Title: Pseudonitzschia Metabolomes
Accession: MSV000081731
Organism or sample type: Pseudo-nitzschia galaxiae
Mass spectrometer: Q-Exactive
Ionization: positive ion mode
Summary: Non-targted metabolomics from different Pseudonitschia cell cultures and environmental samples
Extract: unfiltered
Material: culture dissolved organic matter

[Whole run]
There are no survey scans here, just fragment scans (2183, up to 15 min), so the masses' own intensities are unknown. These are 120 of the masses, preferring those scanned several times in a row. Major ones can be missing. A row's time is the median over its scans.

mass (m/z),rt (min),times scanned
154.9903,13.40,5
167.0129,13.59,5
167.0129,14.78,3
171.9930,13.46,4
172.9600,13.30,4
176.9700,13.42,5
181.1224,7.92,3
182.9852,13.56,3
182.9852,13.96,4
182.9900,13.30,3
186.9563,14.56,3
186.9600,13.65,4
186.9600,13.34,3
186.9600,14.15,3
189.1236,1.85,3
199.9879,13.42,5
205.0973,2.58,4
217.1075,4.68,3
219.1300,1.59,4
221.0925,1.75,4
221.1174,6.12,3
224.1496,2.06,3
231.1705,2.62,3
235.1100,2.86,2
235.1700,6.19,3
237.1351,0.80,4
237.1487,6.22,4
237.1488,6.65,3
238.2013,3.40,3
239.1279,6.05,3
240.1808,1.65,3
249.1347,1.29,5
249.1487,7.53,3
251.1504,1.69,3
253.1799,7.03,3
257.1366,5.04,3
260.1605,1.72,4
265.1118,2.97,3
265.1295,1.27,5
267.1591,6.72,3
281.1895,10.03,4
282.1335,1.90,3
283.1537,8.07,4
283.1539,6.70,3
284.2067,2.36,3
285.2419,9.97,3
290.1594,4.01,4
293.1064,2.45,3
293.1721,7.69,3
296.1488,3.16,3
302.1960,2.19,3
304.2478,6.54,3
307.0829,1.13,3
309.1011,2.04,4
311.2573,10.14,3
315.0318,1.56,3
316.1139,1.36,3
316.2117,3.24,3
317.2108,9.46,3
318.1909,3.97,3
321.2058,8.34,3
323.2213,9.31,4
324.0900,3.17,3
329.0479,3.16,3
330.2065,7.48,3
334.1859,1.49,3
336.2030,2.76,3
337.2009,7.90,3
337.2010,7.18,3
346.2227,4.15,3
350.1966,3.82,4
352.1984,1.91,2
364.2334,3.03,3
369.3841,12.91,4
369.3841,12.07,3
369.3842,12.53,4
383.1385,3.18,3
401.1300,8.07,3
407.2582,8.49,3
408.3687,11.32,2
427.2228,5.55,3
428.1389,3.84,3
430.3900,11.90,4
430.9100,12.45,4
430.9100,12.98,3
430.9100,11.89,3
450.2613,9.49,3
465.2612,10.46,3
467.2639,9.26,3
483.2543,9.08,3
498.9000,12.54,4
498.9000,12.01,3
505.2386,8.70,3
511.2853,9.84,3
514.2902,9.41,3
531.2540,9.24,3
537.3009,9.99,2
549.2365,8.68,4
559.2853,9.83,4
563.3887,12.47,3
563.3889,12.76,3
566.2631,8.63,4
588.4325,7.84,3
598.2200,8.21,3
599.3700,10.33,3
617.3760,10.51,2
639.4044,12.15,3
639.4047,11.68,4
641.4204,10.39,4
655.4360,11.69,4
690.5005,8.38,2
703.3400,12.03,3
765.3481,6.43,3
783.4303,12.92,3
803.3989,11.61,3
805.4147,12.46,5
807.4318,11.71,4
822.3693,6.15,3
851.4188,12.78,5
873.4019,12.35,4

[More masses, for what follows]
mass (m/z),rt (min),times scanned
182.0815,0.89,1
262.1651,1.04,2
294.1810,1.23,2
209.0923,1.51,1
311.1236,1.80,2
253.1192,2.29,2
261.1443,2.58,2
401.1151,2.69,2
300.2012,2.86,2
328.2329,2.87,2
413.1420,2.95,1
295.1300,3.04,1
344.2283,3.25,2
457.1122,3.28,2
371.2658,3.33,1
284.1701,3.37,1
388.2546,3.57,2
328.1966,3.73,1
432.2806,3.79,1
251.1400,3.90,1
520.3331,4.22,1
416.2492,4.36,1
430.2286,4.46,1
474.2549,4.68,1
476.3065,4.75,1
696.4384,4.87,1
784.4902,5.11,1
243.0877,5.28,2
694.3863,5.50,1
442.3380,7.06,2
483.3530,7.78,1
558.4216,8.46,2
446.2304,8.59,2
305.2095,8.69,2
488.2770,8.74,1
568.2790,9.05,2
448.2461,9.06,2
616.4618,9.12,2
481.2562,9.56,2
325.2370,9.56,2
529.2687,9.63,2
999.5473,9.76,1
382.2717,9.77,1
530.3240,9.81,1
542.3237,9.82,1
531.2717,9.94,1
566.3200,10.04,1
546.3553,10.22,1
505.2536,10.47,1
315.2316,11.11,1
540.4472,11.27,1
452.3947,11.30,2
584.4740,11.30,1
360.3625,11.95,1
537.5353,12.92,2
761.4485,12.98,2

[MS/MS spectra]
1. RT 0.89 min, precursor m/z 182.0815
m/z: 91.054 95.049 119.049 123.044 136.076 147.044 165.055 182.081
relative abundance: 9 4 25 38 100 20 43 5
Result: Level 2: Tyrosine | C9H11NO3 | [M+H]+ | NC(Cc1ccc(O)cc1)C(=O)O.
Fragment ions:
m/z 91.054 C7H7+ (C2H5NO3 lost)
m/z 95.049 C6H7O+ (C3H5NO2 lost)
m/z 119.049 C8H7O+ (CH5NO2 lost)
m/z 123.044 C7H7O2+ (C2H5NO lost)
m/z 136.076 C8H10NO+ (CH2O2 lost)
m/z 147.044 C9H7O2+ (H2O + NH3 lost)
m/z 165.055 C9H9O3+ (NH3 lost)
m/z 182.081 C9H12NO3+ (precursor)

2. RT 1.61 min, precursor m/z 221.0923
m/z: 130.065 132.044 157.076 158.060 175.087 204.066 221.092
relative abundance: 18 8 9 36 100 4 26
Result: [M+H]+ of C11H12N2O3; best candidate, uncertain: Oxindolylalanine, NC(CC1C(=O)Nc2ccccc21)C(=O)O.
Structure candidates for C11H12N2O3 [M+H]+, most likely first:
64% Oxindolylalanine, NC(CC1C(=O)Nc2ccccc21)C(=O)O
4% O=C(O)C1CC2c3ccccc3NOC2N1
4% 2-(3-amino-2-oxo-3,4-dihydro-1H-quinolin-4-yl)acetic acid, NC1C(=O)Nc2ccccc2C1CC(=O)O
3% O=C(O)C1CC2(O)c3ccccc3NC2N1
25% other
Fragment ions:
m/z 130.065 C9H8N+ (C2H5NO3 lost)
m/z 132.044 C8H6NO+ (C3H7NO2 lost)
m/z 157.076 C10H9N2+ (CH2O2 + H2O lost)
m/z 158.060 C10H8NO+ (CH5NO2 lost)
m/z 175.087 C10H11N2O+ (CH2O2 lost)
m/z 221.092 C11H13N2O3+ (precursor)

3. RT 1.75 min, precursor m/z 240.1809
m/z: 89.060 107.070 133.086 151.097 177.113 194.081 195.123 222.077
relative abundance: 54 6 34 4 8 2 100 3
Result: Likely 3,6,9,12-Tetraoxatetradecan-1-ol, CCOCCOCCOCCOCCO (C10H22O5, [M+NH4]+).
Structure candidates for C10H22O5 [M+NH4]+, most likely first:
73% 3,6,9,12-Tetraoxatetradecan-1-ol, CCOCCOCCOCCOCCO
27% other
Fragment ions:
m/z 89.060 C4H9O2+
m/z 107.070 C4H11O3+ (*OCCOCCO)
m/z 177.113 C8H17O4+
m/z 195.123 C8H19O5+ (C2H7N lost)

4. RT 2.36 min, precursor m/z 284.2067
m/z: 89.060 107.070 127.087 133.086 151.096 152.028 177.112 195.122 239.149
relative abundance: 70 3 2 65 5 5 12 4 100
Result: [M+NH4]+ of C12H26O6; best candidate, uncertain: 3,6,9,12,15-Pentaoxaheptadecan-1-ol, CCOCCOCCOCCOCCOCCO.
Structure candidates for C12H26O6 [M+NH4]+, most likely first:
55% 3,6,9,12,15-Pentaoxaheptadecan-1-ol, CCOCCOCCOCCOCCOCCO
45% other
Fragment ions:
m/z 89.060 C4H9O2+
m/z 133.086 C6H13O3+
m/z 151.096 C6H15O4+
m/z 195.122 C8H19O5+ (C4H11NO lost)
m/z 239.149 C10H23O6+ (C2H7N lost)

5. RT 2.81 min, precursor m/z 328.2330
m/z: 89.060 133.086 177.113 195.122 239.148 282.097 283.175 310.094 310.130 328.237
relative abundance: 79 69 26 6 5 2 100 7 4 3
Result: [M+NH4]+ of C14H30O7; best candidate, uncertain: CCOCCOCCOCCOCCOCCOCCO.
Structure candidates for C14H30O7 [M+NH4]+, most likely first:
62% CCOCCOCCOCCOCCOCCOCCO
38% other
Fragment ions:
m/z 89.060 C4H9O2+
m/z 133.086 C6H13O3+
m/z 177.113 C8H17O4+
m/z 195.122 C8H19O5+
m/z 239.148 C10H23O6+ (C4H11NO lost)
m/z 283.175 C12H27O7+ (C2H7N lost)
m/z 328.237 C14H34NO7+ (precursor)

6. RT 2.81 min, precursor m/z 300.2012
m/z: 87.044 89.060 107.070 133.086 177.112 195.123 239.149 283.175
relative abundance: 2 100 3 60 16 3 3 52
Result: Hexaethylene glycol, OCCOCCOCCOCCOCCOCCO; C12H26O7, [M+NH4]+. No standard was run.
Structure candidates for C12H26O7 [M+NH4]+, most likely first:
95% Hexaethylene glycol, OCCOCCOCCOCCOCCOCCO
5% other
Fragment ions:
m/z 89.060 C4H9O2+ (*CCOCCO)
m/z 133.086 C6H13O3+ (*CCOCCOCCO)
m/z 283.175 C12H27O7+ (NH3 lost)

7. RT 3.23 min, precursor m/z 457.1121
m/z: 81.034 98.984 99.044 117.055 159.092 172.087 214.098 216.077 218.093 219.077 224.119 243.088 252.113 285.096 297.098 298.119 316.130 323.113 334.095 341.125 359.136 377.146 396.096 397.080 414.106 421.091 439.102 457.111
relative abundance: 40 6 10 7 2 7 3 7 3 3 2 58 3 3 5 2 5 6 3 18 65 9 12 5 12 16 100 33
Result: Formula C17H21N4O9P, ion [M+H]+. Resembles flavin mononucleotide (Cc1cc2nc3c(O)nc(=O)nc-3n(CC(O)C(O)C(O)COP(=O)(O)O)c2cc1C) but not peak for peak; possibly an isomer.
Fragment ions:
m/z 81.034 C5H5O+
m/z 98.984 H4O4P+
m/z 99.044 C5H7O2+
m/z 117.055 C5H9O3+
m/z 159.092 C10H11N2+
m/z 172.087 C10H10N3+
m/z 214.098 C12H12N3O+
m/z 216.077 C11H10N3O2+
m/z 219.077 C11H11N2O3+
m/z 224.119 C14H14N3+
m/z 243.088 C12H11N4O2+
m/z 252.113 C15H14N3O+
m/z 297.098 C15H13N4O3+
m/z 298.119 C16H16N3O3+
m/z 316.130 C16H18N3O4+
m/z 334.095 C15H17N3O4P+
m/z 359.136 C17H19N4O5+ (H3PO4 lost)
m/z 377.146 C17H21N4O6+ (HPO3 lost)
m/z 396.096 C16H19N3O7P+ (CH3NO2 lost)
m/z 397.080 C16H18N2O8P+ (CH4N2O lost)
m/z 414.106 C16H21N3O8P+ (HNCO lost)
m/z 421.091 C17H18N4O7P+ (2 H2O lost)
m/z 439.102 C17H20N4O8P+ (H2O lost)
m/z 457.111 C17H22N4O9P+ (precursor)

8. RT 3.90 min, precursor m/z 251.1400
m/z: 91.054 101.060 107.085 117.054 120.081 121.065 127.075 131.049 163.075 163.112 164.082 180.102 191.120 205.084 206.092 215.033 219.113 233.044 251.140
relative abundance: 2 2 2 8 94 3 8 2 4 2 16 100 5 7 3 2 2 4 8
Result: Tentatively COC(=O)C(Cc1ccccc1)NC(=O)C(C)N or a related isomer (C13H18N2O3, [M+H]+).
Fragment ions:
m/z 117.054 C5H9O3+
m/z 120.081 C8H10N+
m/z 127.075 C7H11O2+
m/z 163.075 C10H11O2+ (C3H8N2O lost)
m/z 180.102 C10H14NO2+ (C3H5NO lost)
m/z 251.140 C13H19N2O3+ (precursor)

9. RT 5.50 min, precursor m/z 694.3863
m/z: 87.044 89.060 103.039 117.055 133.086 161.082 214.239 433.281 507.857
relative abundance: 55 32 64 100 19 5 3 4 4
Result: [M+NH4]+ of C29H56O17; best candidate, uncertain: COC(=O)COCCOCCOCCOCCOCCOCCOCCOCCOCCOCCOCCOCCOCC(=O)O.
Structure candidates for C29H56O17 [M+NH4]+, most likely first:
61% COC(=O)COCCOCCOCCOCCOCCOCCOCCOCCOCCOCCOCCOCCOCC(=O)O
39% other
Fragment ions:
m/z 87.044 C4H7O2+
m/z 89.060 C4H9O2+
m/z 103.039 C4H7O3+
m/z 117.055 C5H9O3+
m/z 133.086 C6H13O3+
m/z 161.082 C7H13O4+

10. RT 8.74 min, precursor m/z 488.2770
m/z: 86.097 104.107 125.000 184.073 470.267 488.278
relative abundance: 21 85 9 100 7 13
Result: Lipid: LPC 16:4 (C24H42NO7P, [M+H]+).
Fragment ions:
m/z 86.097 C5H12N+
m/z 104.107 C5H14NO+
m/z 125.000 C2H6O4P+
m/z 184.073 C5H15NO4P+
m/z 470.267 C24H41NO6P+ (H2O lost)
m/z 488.278 C24H43NO7P+ (precursor)

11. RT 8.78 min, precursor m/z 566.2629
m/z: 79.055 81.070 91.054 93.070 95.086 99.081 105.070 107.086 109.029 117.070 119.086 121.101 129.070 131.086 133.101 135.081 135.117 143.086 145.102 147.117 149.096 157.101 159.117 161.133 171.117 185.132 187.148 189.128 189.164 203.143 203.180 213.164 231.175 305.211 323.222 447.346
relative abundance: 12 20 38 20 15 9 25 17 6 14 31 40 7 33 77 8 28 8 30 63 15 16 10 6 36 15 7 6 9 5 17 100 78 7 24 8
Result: Tentatively the lipid SQMG 16:4 (C25H40O11S, [M+NH4]+).
Fragment ions:
m/z 79.055 C6H7+
m/z 81.070 C6H9+
m/z 91.054 C7H7+
m/z 93.070 C7H9+
m/z 95.086 C7H11+
m/z 99.081 C6H11O+
m/z 105.070 C8H9+
m/z 107.086 C8H11+
m/z 109.029 C6H5O2+
m/z 117.070 C9H9+
m/z 119.086 C9H11+
m/z 121.101 C9H13+
m/z 129.070 C10H9+
m/z 131.086 C10H11+
m/z 133.101 C10H13+
m/z 135.081 C9H11O+
m/z 135.117 C10H15+
m/z 143.086 C11H11+
m/z 145.102 C11H13+
m/z 147.117 C11H15+
m/z 149.096 C10H13O+
m/z 157.101 C12H13+
m/z 159.117 C12H15+
m/z 161.133 C12H17+
m/z 171.117 C13H15+
m/z 185.132 C14H17+
m/z 187.148 C14H19+
m/z 189.128 C13H17O+
m/z 189.164 C14H21+
m/z 203.143 C14H19O+
m/z 203.180 C15H23+
m/z 213.164 C16H21+
m/z 231.175 C16H23O+
m/z 305.211 C19H29O3+
m/z 323.222 C19H31O4+

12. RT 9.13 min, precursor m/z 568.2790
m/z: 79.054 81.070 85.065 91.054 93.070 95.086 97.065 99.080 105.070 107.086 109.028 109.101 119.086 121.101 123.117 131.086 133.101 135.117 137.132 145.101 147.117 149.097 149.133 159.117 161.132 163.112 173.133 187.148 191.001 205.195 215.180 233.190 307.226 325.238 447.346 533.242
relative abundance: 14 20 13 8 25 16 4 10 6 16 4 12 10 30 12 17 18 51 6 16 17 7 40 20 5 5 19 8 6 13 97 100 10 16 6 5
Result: Tentatively the lipid SQMG 16:3 (C25H42O11S, [M+NH4]+).
Fragment ions:
m/z 79.054 C6H7+
m/z 81.070 C6H9+
m/z 85.065 C5H9O+
m/z 91.054 C7H7+
m/z 93.070 C7H9+
m/z 95.086 C7H11+
m/z 97.065 C6H9O+
m/z 99.080 C6H11O+
m/z 105.070 C8H9+
m/z 107.086 C8H11+
m/z 109.028 C6H5O2+
m/z 109.101 C8H13+
m/z 119.086 C9H11+
m/z 121.101 C9H13+
m/z 123.117 C9H15+
m/z 131.086 C10H11+
m/z 133.101 C10H13+
m/z 135.117 C10H15+
m/z 137.132 C10H17+
m/z 145.101 C11H13+
m/z 147.117 C11H15+
m/z 149.097 C10H13O+
m/z 149.133 C11H17+
m/z 159.117 C12H15+
m/z 161.132 C12H17+
m/z 163.112 C11H15O+
m/z 173.133 C13H17+
m/z 187.148 C14H19+
m/z 191.001 C6H7O5S+
m/z 205.195 C15H25+
m/z 215.180 C16H23+
m/z 233.190 C16H25O+
m/z 307.226 C19H31O3+
m/z 325.238 C19H33O4+
m/z 533.242 C25H41O10S+ (H2O + NH3 lost)

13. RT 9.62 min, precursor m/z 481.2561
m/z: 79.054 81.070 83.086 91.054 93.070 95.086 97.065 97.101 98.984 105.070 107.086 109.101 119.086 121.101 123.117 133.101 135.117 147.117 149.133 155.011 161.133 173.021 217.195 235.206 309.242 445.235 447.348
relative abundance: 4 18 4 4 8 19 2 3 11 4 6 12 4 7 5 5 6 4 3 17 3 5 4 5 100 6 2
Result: [M+H]+ of LPG 16:2, C22H41O9P.
Fragment ions:
m/z 79.054 C6H7+
m/z 81.070 C6H9+
m/z 83.086 C6H11+
m/z 93.070 C7H9+
m/z 95.086 C7H11+
m/z 98.984 H4O4P+
m/z 107.086 C8H11+
m/z 109.101 C8H13+
m/z 119.086 C9H11+
m/z 121.101 C9H13+
m/z 123.117 C9H15+
m/z 133.101 C10H13+
m/z 135.117 C10H15+
m/z 155.011 C3H8O5P+
m/z 173.021 C3H10O6P+
m/z 217.195 C16H25+
m/z 235.206 C16H27O+
m/z 309.242 C19H33O3+
m/z 445.235 C22H38O7P+ (2 H2O lost)

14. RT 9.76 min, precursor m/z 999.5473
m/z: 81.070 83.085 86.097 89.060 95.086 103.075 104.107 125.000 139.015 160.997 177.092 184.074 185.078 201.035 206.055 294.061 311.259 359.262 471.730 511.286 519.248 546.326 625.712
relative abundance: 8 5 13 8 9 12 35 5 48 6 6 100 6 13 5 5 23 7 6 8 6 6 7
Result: Probably LPE 20:5, C25H42NO7P, as [2M+H]+. Another ion of the same compound would help confirm this.
Fragment ions:
m/z 81.070 C6H9+
m/z 83.085 C6H11+
m/z 86.097 C5H12N+
m/z 95.086 C7H11+
m/z 103.075 C5H11O2+
m/z 104.107 C5H14NO+
m/z 125.000 C2H6O4P+
m/z 139.015 C3H8O4P+
m/z 177.092 C11H13O2+
m/z 184.074 C5H15NO4P+
m/z 294.061 C13H12NO7+
m/z 311.259 C19H35O3+

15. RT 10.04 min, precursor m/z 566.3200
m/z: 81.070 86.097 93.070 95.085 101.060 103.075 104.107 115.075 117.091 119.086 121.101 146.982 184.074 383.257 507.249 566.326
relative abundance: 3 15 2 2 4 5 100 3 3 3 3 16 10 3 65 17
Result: Tentatively the lipid LPC 20:4 (C28H50NO7P, [M+Na]+).
Fragment ions:
m/z 86.097 C5H12N+
m/z 101.060 C5H9O2+
m/z 103.075 C5H11O2+
m/z 104.107 C5H14NO+
m/z 146.982 C2H5NaO4P+
m/z 507.249 C25H41NaO7P+ (C3H9N lost)
m/z 566.326 C28H50NNaO7P+ (precursor)

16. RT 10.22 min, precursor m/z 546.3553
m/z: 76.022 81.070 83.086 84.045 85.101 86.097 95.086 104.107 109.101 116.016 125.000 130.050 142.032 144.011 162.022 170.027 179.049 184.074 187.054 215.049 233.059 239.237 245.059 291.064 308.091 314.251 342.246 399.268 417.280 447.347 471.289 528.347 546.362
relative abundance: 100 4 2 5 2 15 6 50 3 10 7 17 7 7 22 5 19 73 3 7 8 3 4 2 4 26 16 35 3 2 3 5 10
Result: Fragments are those of a lysophosphatidylcholine. Mass fits LPC 20:3, C28H52NO7P, as [M+H]+.
Fragment ions:
m/z 81.070 C6H9+
m/z 84.045 C4H6NO+
m/z 86.097 C5H12N+
m/z 95.086 C7H11+
m/z 104.107 C5H14NO+
m/z 125.000 C2H6O4P+
m/z 130.050 C5H8NO3+
m/z 179.049 C13H7O+
m/z 184.074 C5H15NO4P+
m/z 528.347 C28H51NO6P+ (H2O lost)
m/z 546.362 C28H53NO7P+ (precursor)

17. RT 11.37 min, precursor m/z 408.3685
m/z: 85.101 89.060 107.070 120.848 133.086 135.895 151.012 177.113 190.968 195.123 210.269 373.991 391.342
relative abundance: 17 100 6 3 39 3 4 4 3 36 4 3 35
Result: Tentatively 2-[2-[2-(2-tetradecoxyethoxy)ethoxy]ethoxy]ethanol, CCCCCCCCCCCCCCOCCOCCOCCOCCO or a related isomer (C22H46O5, [M+NH4]+).
Fragment ions:
m/z 85.101 C6H13+
m/z 107.070 C4H11O3+
m/z 195.123 C8H19O5+
m/z 391.342 C22H47O5+ (NH3 lost)

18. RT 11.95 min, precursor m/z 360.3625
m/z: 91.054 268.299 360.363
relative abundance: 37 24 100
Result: Tentatively Cetalkonium, CCCCCCCCCCCCCCCC[N+](C)(C)Cc1ccccc1 or a related isomer (C25H46N, [M]+).
Fragment ions:
m/z 91.054 C7H7+
m/z 268.299 C18H38N+ (C7H8 lost)
m/z 360.363 C25H46N+ (precursor)

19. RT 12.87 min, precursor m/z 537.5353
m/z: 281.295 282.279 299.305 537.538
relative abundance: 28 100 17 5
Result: Tentatively N-[2-(hexadecanoylamino)ethyl]hexadecanamide, CCCCCCCCCCCCCCCC(=O)NCCNC(=O)CCCCCCCCCCCCCCC or a related isomer (C34H68N2O2, [M+H]+).
Structure candidates for C34H68N2O2 [M+H]+, most likely first:
42% N-[2-(hexadecanoylamino)ethyl]hexadecanamide, CCCCCCCCCCCCCCCC(=O)NCCNC(=O)CCCCCCCCCCCCCCC
4% 2-hexyl-N-[2-(2-hexyldecanoylamino)ethyl]decanamide, CCCCCCCCC(CCCCCC)C(=O)NCCNC(=O)C(CCCCCC)CCCCCCCC
54% other
Fragment ions:
m/z 281.295 C18H37N2+
m/z 282.279 C18H36NO+
m/z 299.305 C18H39N2O+
m/z 537.538 C34H69N2O2+ (precursor)

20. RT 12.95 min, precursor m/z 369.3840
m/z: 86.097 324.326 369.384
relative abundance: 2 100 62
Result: Likely Stearamidopropyl dimethylamine, CCCCCCCCCCCCCCCCCC(=O)NCCCN(C)C or a close isomer (C23H48N2O, [M+H]+).
Fragment ions:
m/z 324.326 C21H42NO+ (C2H7N lost)
m/z 369.384 C23H49N2O+ (precursor)

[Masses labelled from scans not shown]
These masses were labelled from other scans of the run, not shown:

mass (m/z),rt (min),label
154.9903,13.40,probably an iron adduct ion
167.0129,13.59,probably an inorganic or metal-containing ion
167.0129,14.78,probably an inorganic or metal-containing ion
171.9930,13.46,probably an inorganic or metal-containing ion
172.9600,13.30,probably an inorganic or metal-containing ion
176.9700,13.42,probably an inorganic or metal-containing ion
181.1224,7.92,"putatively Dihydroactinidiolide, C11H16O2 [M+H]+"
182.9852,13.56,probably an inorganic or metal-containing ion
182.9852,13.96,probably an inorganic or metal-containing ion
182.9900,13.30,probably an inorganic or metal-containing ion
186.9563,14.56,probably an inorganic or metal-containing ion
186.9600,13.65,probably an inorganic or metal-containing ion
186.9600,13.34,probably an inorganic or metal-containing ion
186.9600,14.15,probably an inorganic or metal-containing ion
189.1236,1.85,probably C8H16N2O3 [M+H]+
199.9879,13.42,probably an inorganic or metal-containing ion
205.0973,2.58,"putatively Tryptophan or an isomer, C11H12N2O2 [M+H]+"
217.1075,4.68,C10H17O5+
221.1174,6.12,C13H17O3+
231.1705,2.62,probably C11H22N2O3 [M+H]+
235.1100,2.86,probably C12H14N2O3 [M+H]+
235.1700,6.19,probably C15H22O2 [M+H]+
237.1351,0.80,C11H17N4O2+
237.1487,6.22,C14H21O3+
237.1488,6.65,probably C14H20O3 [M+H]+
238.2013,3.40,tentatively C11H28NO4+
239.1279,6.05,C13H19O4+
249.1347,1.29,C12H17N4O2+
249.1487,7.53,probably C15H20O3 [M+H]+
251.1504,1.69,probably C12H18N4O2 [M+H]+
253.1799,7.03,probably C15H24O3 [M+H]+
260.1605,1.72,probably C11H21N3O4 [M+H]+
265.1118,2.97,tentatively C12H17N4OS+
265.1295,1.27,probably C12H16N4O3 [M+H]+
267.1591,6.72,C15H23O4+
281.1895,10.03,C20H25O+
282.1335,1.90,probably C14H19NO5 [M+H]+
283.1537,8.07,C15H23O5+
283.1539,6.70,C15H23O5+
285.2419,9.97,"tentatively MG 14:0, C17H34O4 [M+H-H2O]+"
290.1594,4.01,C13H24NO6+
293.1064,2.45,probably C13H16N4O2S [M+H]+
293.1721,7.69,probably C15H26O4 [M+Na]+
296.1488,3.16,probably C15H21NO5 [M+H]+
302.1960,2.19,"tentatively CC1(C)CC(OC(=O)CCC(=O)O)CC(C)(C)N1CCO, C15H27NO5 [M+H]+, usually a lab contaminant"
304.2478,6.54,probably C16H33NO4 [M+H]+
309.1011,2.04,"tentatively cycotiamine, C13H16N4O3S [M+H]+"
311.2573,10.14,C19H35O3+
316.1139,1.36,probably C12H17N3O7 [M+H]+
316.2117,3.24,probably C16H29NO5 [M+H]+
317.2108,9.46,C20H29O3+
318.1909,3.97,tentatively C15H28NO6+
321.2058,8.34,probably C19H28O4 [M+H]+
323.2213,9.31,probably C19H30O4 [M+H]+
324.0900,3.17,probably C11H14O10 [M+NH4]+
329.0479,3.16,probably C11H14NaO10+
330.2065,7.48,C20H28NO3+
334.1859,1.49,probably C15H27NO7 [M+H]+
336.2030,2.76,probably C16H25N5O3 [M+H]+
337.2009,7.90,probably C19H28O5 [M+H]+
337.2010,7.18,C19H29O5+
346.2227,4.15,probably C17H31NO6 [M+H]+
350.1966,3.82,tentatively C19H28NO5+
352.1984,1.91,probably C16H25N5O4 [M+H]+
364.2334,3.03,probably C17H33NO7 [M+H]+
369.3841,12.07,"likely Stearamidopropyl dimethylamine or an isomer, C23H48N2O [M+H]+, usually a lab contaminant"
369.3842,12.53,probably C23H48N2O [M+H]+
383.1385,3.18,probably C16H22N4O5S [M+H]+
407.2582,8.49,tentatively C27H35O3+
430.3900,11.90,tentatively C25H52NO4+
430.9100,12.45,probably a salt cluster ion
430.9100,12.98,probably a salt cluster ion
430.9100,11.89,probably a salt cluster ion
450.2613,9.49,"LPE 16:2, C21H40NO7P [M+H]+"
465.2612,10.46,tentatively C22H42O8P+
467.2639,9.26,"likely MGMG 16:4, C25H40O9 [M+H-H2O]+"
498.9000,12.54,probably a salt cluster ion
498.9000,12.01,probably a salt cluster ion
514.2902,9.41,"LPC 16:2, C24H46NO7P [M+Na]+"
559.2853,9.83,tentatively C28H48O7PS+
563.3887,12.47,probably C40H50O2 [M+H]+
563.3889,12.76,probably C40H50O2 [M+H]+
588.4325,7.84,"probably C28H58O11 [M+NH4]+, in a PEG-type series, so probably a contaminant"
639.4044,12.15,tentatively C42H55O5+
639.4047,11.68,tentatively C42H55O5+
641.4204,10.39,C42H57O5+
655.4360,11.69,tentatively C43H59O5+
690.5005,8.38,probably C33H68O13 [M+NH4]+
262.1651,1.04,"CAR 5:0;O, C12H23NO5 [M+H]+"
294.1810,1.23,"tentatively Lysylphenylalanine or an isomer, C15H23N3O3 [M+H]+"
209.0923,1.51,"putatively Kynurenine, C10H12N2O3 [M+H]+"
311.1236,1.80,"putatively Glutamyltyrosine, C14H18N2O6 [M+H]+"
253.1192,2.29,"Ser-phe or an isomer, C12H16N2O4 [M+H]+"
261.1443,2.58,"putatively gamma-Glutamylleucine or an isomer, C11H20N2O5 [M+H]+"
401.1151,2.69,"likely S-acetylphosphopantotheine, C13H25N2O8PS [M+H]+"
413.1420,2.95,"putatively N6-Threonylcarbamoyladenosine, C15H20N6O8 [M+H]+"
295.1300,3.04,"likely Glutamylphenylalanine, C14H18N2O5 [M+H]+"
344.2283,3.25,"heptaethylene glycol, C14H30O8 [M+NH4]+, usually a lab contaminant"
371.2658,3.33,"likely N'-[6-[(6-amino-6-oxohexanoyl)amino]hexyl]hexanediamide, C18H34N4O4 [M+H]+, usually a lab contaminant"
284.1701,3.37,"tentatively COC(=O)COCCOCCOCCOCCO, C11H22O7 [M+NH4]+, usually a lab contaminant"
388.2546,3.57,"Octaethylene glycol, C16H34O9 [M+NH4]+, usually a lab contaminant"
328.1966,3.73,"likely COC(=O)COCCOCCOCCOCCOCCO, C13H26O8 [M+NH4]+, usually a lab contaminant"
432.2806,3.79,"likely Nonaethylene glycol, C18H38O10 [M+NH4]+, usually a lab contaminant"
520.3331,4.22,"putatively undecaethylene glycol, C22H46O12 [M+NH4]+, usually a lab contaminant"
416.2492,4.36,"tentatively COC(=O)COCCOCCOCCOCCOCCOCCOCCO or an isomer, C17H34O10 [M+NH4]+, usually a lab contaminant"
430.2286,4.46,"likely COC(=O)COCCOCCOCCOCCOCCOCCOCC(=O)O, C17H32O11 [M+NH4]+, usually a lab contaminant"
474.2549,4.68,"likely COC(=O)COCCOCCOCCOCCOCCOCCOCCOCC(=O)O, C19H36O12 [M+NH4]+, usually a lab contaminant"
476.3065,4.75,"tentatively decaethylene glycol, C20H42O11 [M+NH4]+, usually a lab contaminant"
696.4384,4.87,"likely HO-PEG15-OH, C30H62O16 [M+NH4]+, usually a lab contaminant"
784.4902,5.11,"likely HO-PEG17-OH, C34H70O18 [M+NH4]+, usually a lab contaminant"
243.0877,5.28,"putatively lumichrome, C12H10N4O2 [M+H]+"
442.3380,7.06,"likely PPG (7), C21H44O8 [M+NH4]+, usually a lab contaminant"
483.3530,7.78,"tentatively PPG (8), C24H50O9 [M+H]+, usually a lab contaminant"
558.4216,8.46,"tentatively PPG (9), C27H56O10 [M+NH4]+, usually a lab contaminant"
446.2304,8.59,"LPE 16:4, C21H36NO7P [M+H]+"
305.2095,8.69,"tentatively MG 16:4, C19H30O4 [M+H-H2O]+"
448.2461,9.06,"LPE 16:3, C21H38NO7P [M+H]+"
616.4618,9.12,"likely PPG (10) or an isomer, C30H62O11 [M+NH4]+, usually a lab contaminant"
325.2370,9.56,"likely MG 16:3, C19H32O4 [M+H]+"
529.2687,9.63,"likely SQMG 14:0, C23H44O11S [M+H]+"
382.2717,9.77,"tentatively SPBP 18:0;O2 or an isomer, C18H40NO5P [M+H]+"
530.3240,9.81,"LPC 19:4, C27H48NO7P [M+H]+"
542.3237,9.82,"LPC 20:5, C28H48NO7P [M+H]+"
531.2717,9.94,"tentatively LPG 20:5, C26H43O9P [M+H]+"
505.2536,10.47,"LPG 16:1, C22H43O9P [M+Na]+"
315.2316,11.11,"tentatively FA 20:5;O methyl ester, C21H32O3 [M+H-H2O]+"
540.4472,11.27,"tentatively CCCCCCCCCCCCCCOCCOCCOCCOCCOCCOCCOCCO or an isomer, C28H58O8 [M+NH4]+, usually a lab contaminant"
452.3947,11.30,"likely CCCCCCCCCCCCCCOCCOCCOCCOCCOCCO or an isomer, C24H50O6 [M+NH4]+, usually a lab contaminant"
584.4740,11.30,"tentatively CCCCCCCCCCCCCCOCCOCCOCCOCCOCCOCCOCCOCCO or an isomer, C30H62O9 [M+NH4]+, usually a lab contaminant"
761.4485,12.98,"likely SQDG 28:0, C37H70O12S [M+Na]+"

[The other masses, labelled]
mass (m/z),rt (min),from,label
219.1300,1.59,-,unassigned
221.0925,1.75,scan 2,"tentatively Oxindolylalanine, C11H12N2O3 [M+H]+"
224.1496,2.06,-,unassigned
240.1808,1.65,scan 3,"likely 3,6,9,12-Tetraoxatetradecan-1-ol, C10H22O5 [M+NH4]+, usually a lab contaminant"
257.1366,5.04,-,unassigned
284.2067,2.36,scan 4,"tentatively 3,6,9,12,15-Pentaoxaheptadecan-1-ol, C12H26O6 [M+NH4]+, usually a lab contaminant"
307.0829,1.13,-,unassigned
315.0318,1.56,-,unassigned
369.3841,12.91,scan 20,"likely Stearamidopropyl dimethylamine or an isomer, C23H48N2O [M+H]+, usually a lab contaminant"
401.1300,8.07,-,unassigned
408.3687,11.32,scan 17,"tentatively 2-[2-[2-(2-tetradecoxyethoxy)ethoxy]ethoxy]ethanol or an isomer, C22H46O5 [M+NH4]+, usually a lab contaminant"
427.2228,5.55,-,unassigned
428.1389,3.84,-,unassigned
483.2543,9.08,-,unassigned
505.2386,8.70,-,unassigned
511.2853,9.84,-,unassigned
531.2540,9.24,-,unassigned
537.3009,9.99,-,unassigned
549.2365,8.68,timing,probably [M+H]+ of the molecule that gives 566.2631 (tentatively SQMG 16:4)
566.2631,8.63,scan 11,"tentatively SQMG 16:4, C25H40O11S [M+NH4]+"
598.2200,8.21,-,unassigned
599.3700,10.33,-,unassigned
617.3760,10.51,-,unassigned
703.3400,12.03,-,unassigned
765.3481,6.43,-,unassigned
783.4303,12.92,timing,probably [M+2Na-H]+ of the molecule that gives 761.4485 (likely SQDG 28:0)
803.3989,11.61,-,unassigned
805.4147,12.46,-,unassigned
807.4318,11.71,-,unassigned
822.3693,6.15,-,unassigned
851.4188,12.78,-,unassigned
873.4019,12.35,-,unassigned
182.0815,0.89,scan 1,"putatively Tyrosine, C9H11NO3 [M+H]+"
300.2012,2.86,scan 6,"Hexaethylene glycol, C12H26O7 [M+NH4]+, usually a lab contaminant"
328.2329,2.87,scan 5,"tentatively CCOCCOCCOCCOCCOCCOCCO, C14H30O7 [M+NH4]+, usually a lab contaminant"
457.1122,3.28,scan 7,"tentatively flavin mononucleotide or an isomer, C17H21N4O9P [M+H]+"
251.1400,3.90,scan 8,"tentatively COC(=O)C(Cc1ccccc1)NC(=O)C(C)N or an isomer, C13H18N2O3 [M+H]+"
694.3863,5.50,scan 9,"tentatively COC(=O)COCCOCCOCCOCCOCCOCCOCCOCCOCCOCCOCCOCCOCC(=O)O, C29H56O17 [M+NH4]+, usually a lab contaminant"
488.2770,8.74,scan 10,"LPC 16:4, C24H42NO7P [M+H]+"
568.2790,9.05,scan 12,"tentatively SQMG 16:3, C25H42O11S [M+NH4]+"
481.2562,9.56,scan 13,"LPG 16:2, C22H41O9P [M+H]+"
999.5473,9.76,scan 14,"likely LPE 20:5, C25H42NO7P [2M+H]+"
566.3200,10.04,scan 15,"tentatively LPC 20:4, C28H50NO7P [M+Na]+"
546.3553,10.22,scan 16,"LPC 20:3, C28H52NO7P [M+H]+"
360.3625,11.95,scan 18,"tentatively Cetalkonium or an isomer, C25H46N [M]+, usually a lab contaminant"
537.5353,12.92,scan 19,"tentatively N-[2-(hexadecanoylamino)ethyl]hexadecanamide or an isomer, C34H68N2O2 [M+H]+, usually a lab contaminant"

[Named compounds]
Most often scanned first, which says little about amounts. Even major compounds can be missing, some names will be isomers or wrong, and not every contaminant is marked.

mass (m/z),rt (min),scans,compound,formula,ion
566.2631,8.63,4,tentatively SQMG 16:4,C25H40O11S,[M+NH4]+
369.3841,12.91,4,"likely Stearamidopropyl dimethylamine or an isomer, usually a lab contaminant",C23H48N2O,[M+H]+
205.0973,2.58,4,putatively Tryptophan or an isomer,C11H12N2O2,[M+H]+
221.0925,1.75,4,tentatively Oxindolylalanine,C11H12N2O3,[M+H]+
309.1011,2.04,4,tentatively cycotiamine,C13H16N4O3S,[M+H]+
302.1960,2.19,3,"tentatively CC1(C)CC(OC(=O)CCC(=O)O)CC(C)(C)N1CCO, usually a lab contaminant",C15H27NO5,[M+H]+
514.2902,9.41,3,LPC 16:2,C24H46NO7P,[M+Na]+
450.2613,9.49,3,LPE 16:2,C21H40NO7P,[M+H]+
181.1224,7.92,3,putatively Dihydroactinidiolide,C11H16O2,[M+H]+
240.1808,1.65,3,"likely 3,6,9,12-Tetraoxatetradecan-1-ol, usually a lab contaminant",C10H22O5,[M+NH4]+
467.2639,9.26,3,likely MGMG 16:4,C25H40O9,[M+H-H2O]+
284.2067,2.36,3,"tentatively 3,6,9,12,15-Pentaoxaheptadecan-1-ol, usually a lab contaminant",C12H26O6,[M+NH4]+
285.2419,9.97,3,tentatively MG 14:0,C17H34O4,[M+H-H2O]+
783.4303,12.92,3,likely SQDG 28:0,C37H70O12S,probably [M+2Na-H]+
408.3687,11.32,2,"tentatively 2-[2-[2-(2-tetradecoxyethoxy)ethoxy]ethoxy]ethanol or an isomer, usually a lab contaminant",C22H46O5,[M+NH4]+
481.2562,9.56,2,LPG 16:2,C22H41O9P,[M+H]+
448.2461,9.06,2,LPE 16:3,C21H38NO7P,[M+H]+
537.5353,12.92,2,"tentatively N-[2-(hexadecanoylamino)ethyl]hexadecanamide or an isomer, usually a lab contaminant",C34H68N2O2,[M+H]+
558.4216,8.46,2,"tentatively PPG (9), usually a lab contaminant",C27H56O10,[M+NH4]+
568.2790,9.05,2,tentatively SQMG 16:3,C25H42O11S,[M+NH4]+
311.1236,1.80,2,putatively Glutamyltyrosine,C14H18N2O6,[M+H]+
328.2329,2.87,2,"tentatively CCOCCOCCOCCOCCOCCOCCO, usually a lab contaminant",C14H30O7,[M+NH4]+
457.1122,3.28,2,tentatively flavin mononucleotide or an isomer,C17H21N4O9P,[M+H]+
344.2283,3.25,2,"heptaethylene glycol, usually a lab contaminant",C14H30O8,[M+NH4]+
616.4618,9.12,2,"likely PPG (10) or an isomer, usually a lab contaminant",C30H62O11,[M+NH4]+
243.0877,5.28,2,putatively lumichrome,C12H10N4O2,[M+H]+
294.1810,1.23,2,tentatively Lysylphenylalanine or an isomer,C15H23N3O3,[M+H]+
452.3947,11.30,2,"likely CCCCCCCCCCCCCCOCCOCCOCCOCCOCCO or an isomer, usually a lab contaminant",C24H50O6,[M+NH4]+
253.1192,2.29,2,Ser-phe or an isomer,C12H16N2O4,[M+H]+
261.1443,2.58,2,putatively gamma-Glutamylleucine or an isomer,C11H20N2O5,[M+H]+
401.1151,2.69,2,likely S-acetylphosphopantotheine,C13H25N2O8PS,[M+H]+
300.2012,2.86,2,"Hexaethylene glycol, usually a lab contaminant",C12H26O7,[M+NH4]+
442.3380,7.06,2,"likely PPG (7), usually a lab contaminant",C21H44O8,[M+NH4]+
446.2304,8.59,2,LPE 16:4,C21H36NO7P,[M+H]+
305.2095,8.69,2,tentatively MG 16:4,C19H30O4,[M+H-H2O]+
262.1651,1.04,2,CAR 5:0;O,C12H23NO5,[M+H]+
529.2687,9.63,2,likely SQMG 14:0,C23H44O11S,[M+H]+
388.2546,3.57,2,"Octaethylene glycol, usually a lab contaminant",C16H34O9,[M+NH4]+
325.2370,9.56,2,likely MG 16:3,C19H32O4,[M+H]+
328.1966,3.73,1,"likely COC(=O)COCCOCCOCCOCCOCCO, usually a lab contaminant",C13H26O8,[M+NH4]+
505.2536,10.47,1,LPG 16:1,C22H43O9P,[M+Na]+
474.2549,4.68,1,"likely COC(=O)COCCOCCOCCOCCOCCOCCOCCOCC(=O)O, usually a lab contaminant",C19H36O12,[M+NH4]+
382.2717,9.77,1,tentatively SPBP 18:0;O2 or an isomer,C18H40NO5P,[M+H]+
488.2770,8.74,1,LPC 16:4,C24H42NO7P,[M+H]+
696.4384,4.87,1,"likely HO-PEG15-OH, usually a lab contaminant",C30H62O16,[M+NH4]+
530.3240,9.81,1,LPC 19:4,C27H48NO7P,[M+H]+
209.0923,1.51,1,putatively Kynurenine,C10H12N2O3,[M+H]+
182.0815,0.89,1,putatively Tyrosine,C9H11NO3,[M+H]+
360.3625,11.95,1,"tentatively Cetalkonium or an isomer, usually a lab contaminant",C25H46N,[M]+
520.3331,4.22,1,"putatively undecaethylene glycol, usually a lab contaminant",C22H46O12,[M+NH4]+
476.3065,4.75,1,"tentatively decaethylene glycol, usually a lab contaminant",C20H42O11,[M+NH4]+
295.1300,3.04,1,likely Glutamylphenylalanine,C14H18N2O5,[M+H]+
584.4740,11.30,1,"tentatively CCCCCCCCCCCCCCOCCOCCOCCOCCOCCOCCOCCOCCO or an isomer, usually a lab contaminant",C30H62O9,[M+NH4]+
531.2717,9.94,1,tentatively LPG 20:5,C26H43O9P,[M+H]+
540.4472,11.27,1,"tentatively CCCCCCCCCCCCCCOCCOCCOCCOCCOCCOCCOCCO or an isomer, usually a lab contaminant",C28H58O8,[M+NH4]+
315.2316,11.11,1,tentatively FA 20:5;O methyl ester,C21H32O3,[M+H-H2O]+
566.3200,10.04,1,tentatively LPC 20:4,C28H50NO7P,[M+Na]+
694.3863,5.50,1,"tentatively COC(=O)COCCOCCOCCOCCOCCOCCOCCOCCOCCOCCOCCOCCOCC(=O)O, usually a lab contaminant",C29H56O17,[M+NH4]+
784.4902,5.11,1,"likely HO-PEG17-OH, usually a lab contaminant",C34H70O18,[M+NH4]+
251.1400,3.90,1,tentatively COC(=O)C(Cc1ccccc1)NC(=O)C(C)N or an isomer,C13H18N2O3,[M+H]+
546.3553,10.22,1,LPC 20:3,C28H52NO7P,[M+H]+
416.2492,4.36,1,"tentatively COC(=O)COCCOCCOCCOCCOCCOCCOCCO or an isomer, usually a lab contaminant",C17H34O10,[M+NH4]+
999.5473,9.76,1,likely LPE 20:5,C25H42NO7P,[2M+H]+
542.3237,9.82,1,LPC 20:5,C28H48NO7P,[M+H]+
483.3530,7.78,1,"tentatively PPG (8), usually a lab contaminant",C24H50O9,[M+H]+
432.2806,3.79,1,"likely Nonaethylene glycol, usually a lab contaminant",C18H38O10,[M+NH4]+
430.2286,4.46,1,"likely COC(=O)COCCOCCOCCOCCOCCOCCOCC(=O)O, usually a lab contaminant",C17H32O11,[M+NH4]+
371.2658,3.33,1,"likely N'-[6-[(6-amino-6-oxohexanoyl)amino]hexyl]hexanediamide, usually a lab contaminant",C18H34N4O4,[M+H]+
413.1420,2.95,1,putatively N6-Threonylcarbamoyladenosine,C15H20N6O8,[M+H]+
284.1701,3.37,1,"tentatively COC(=O)COCCOCCOCCOCCO, usually a lab contaminant",C11H22O7,[M+NH4]+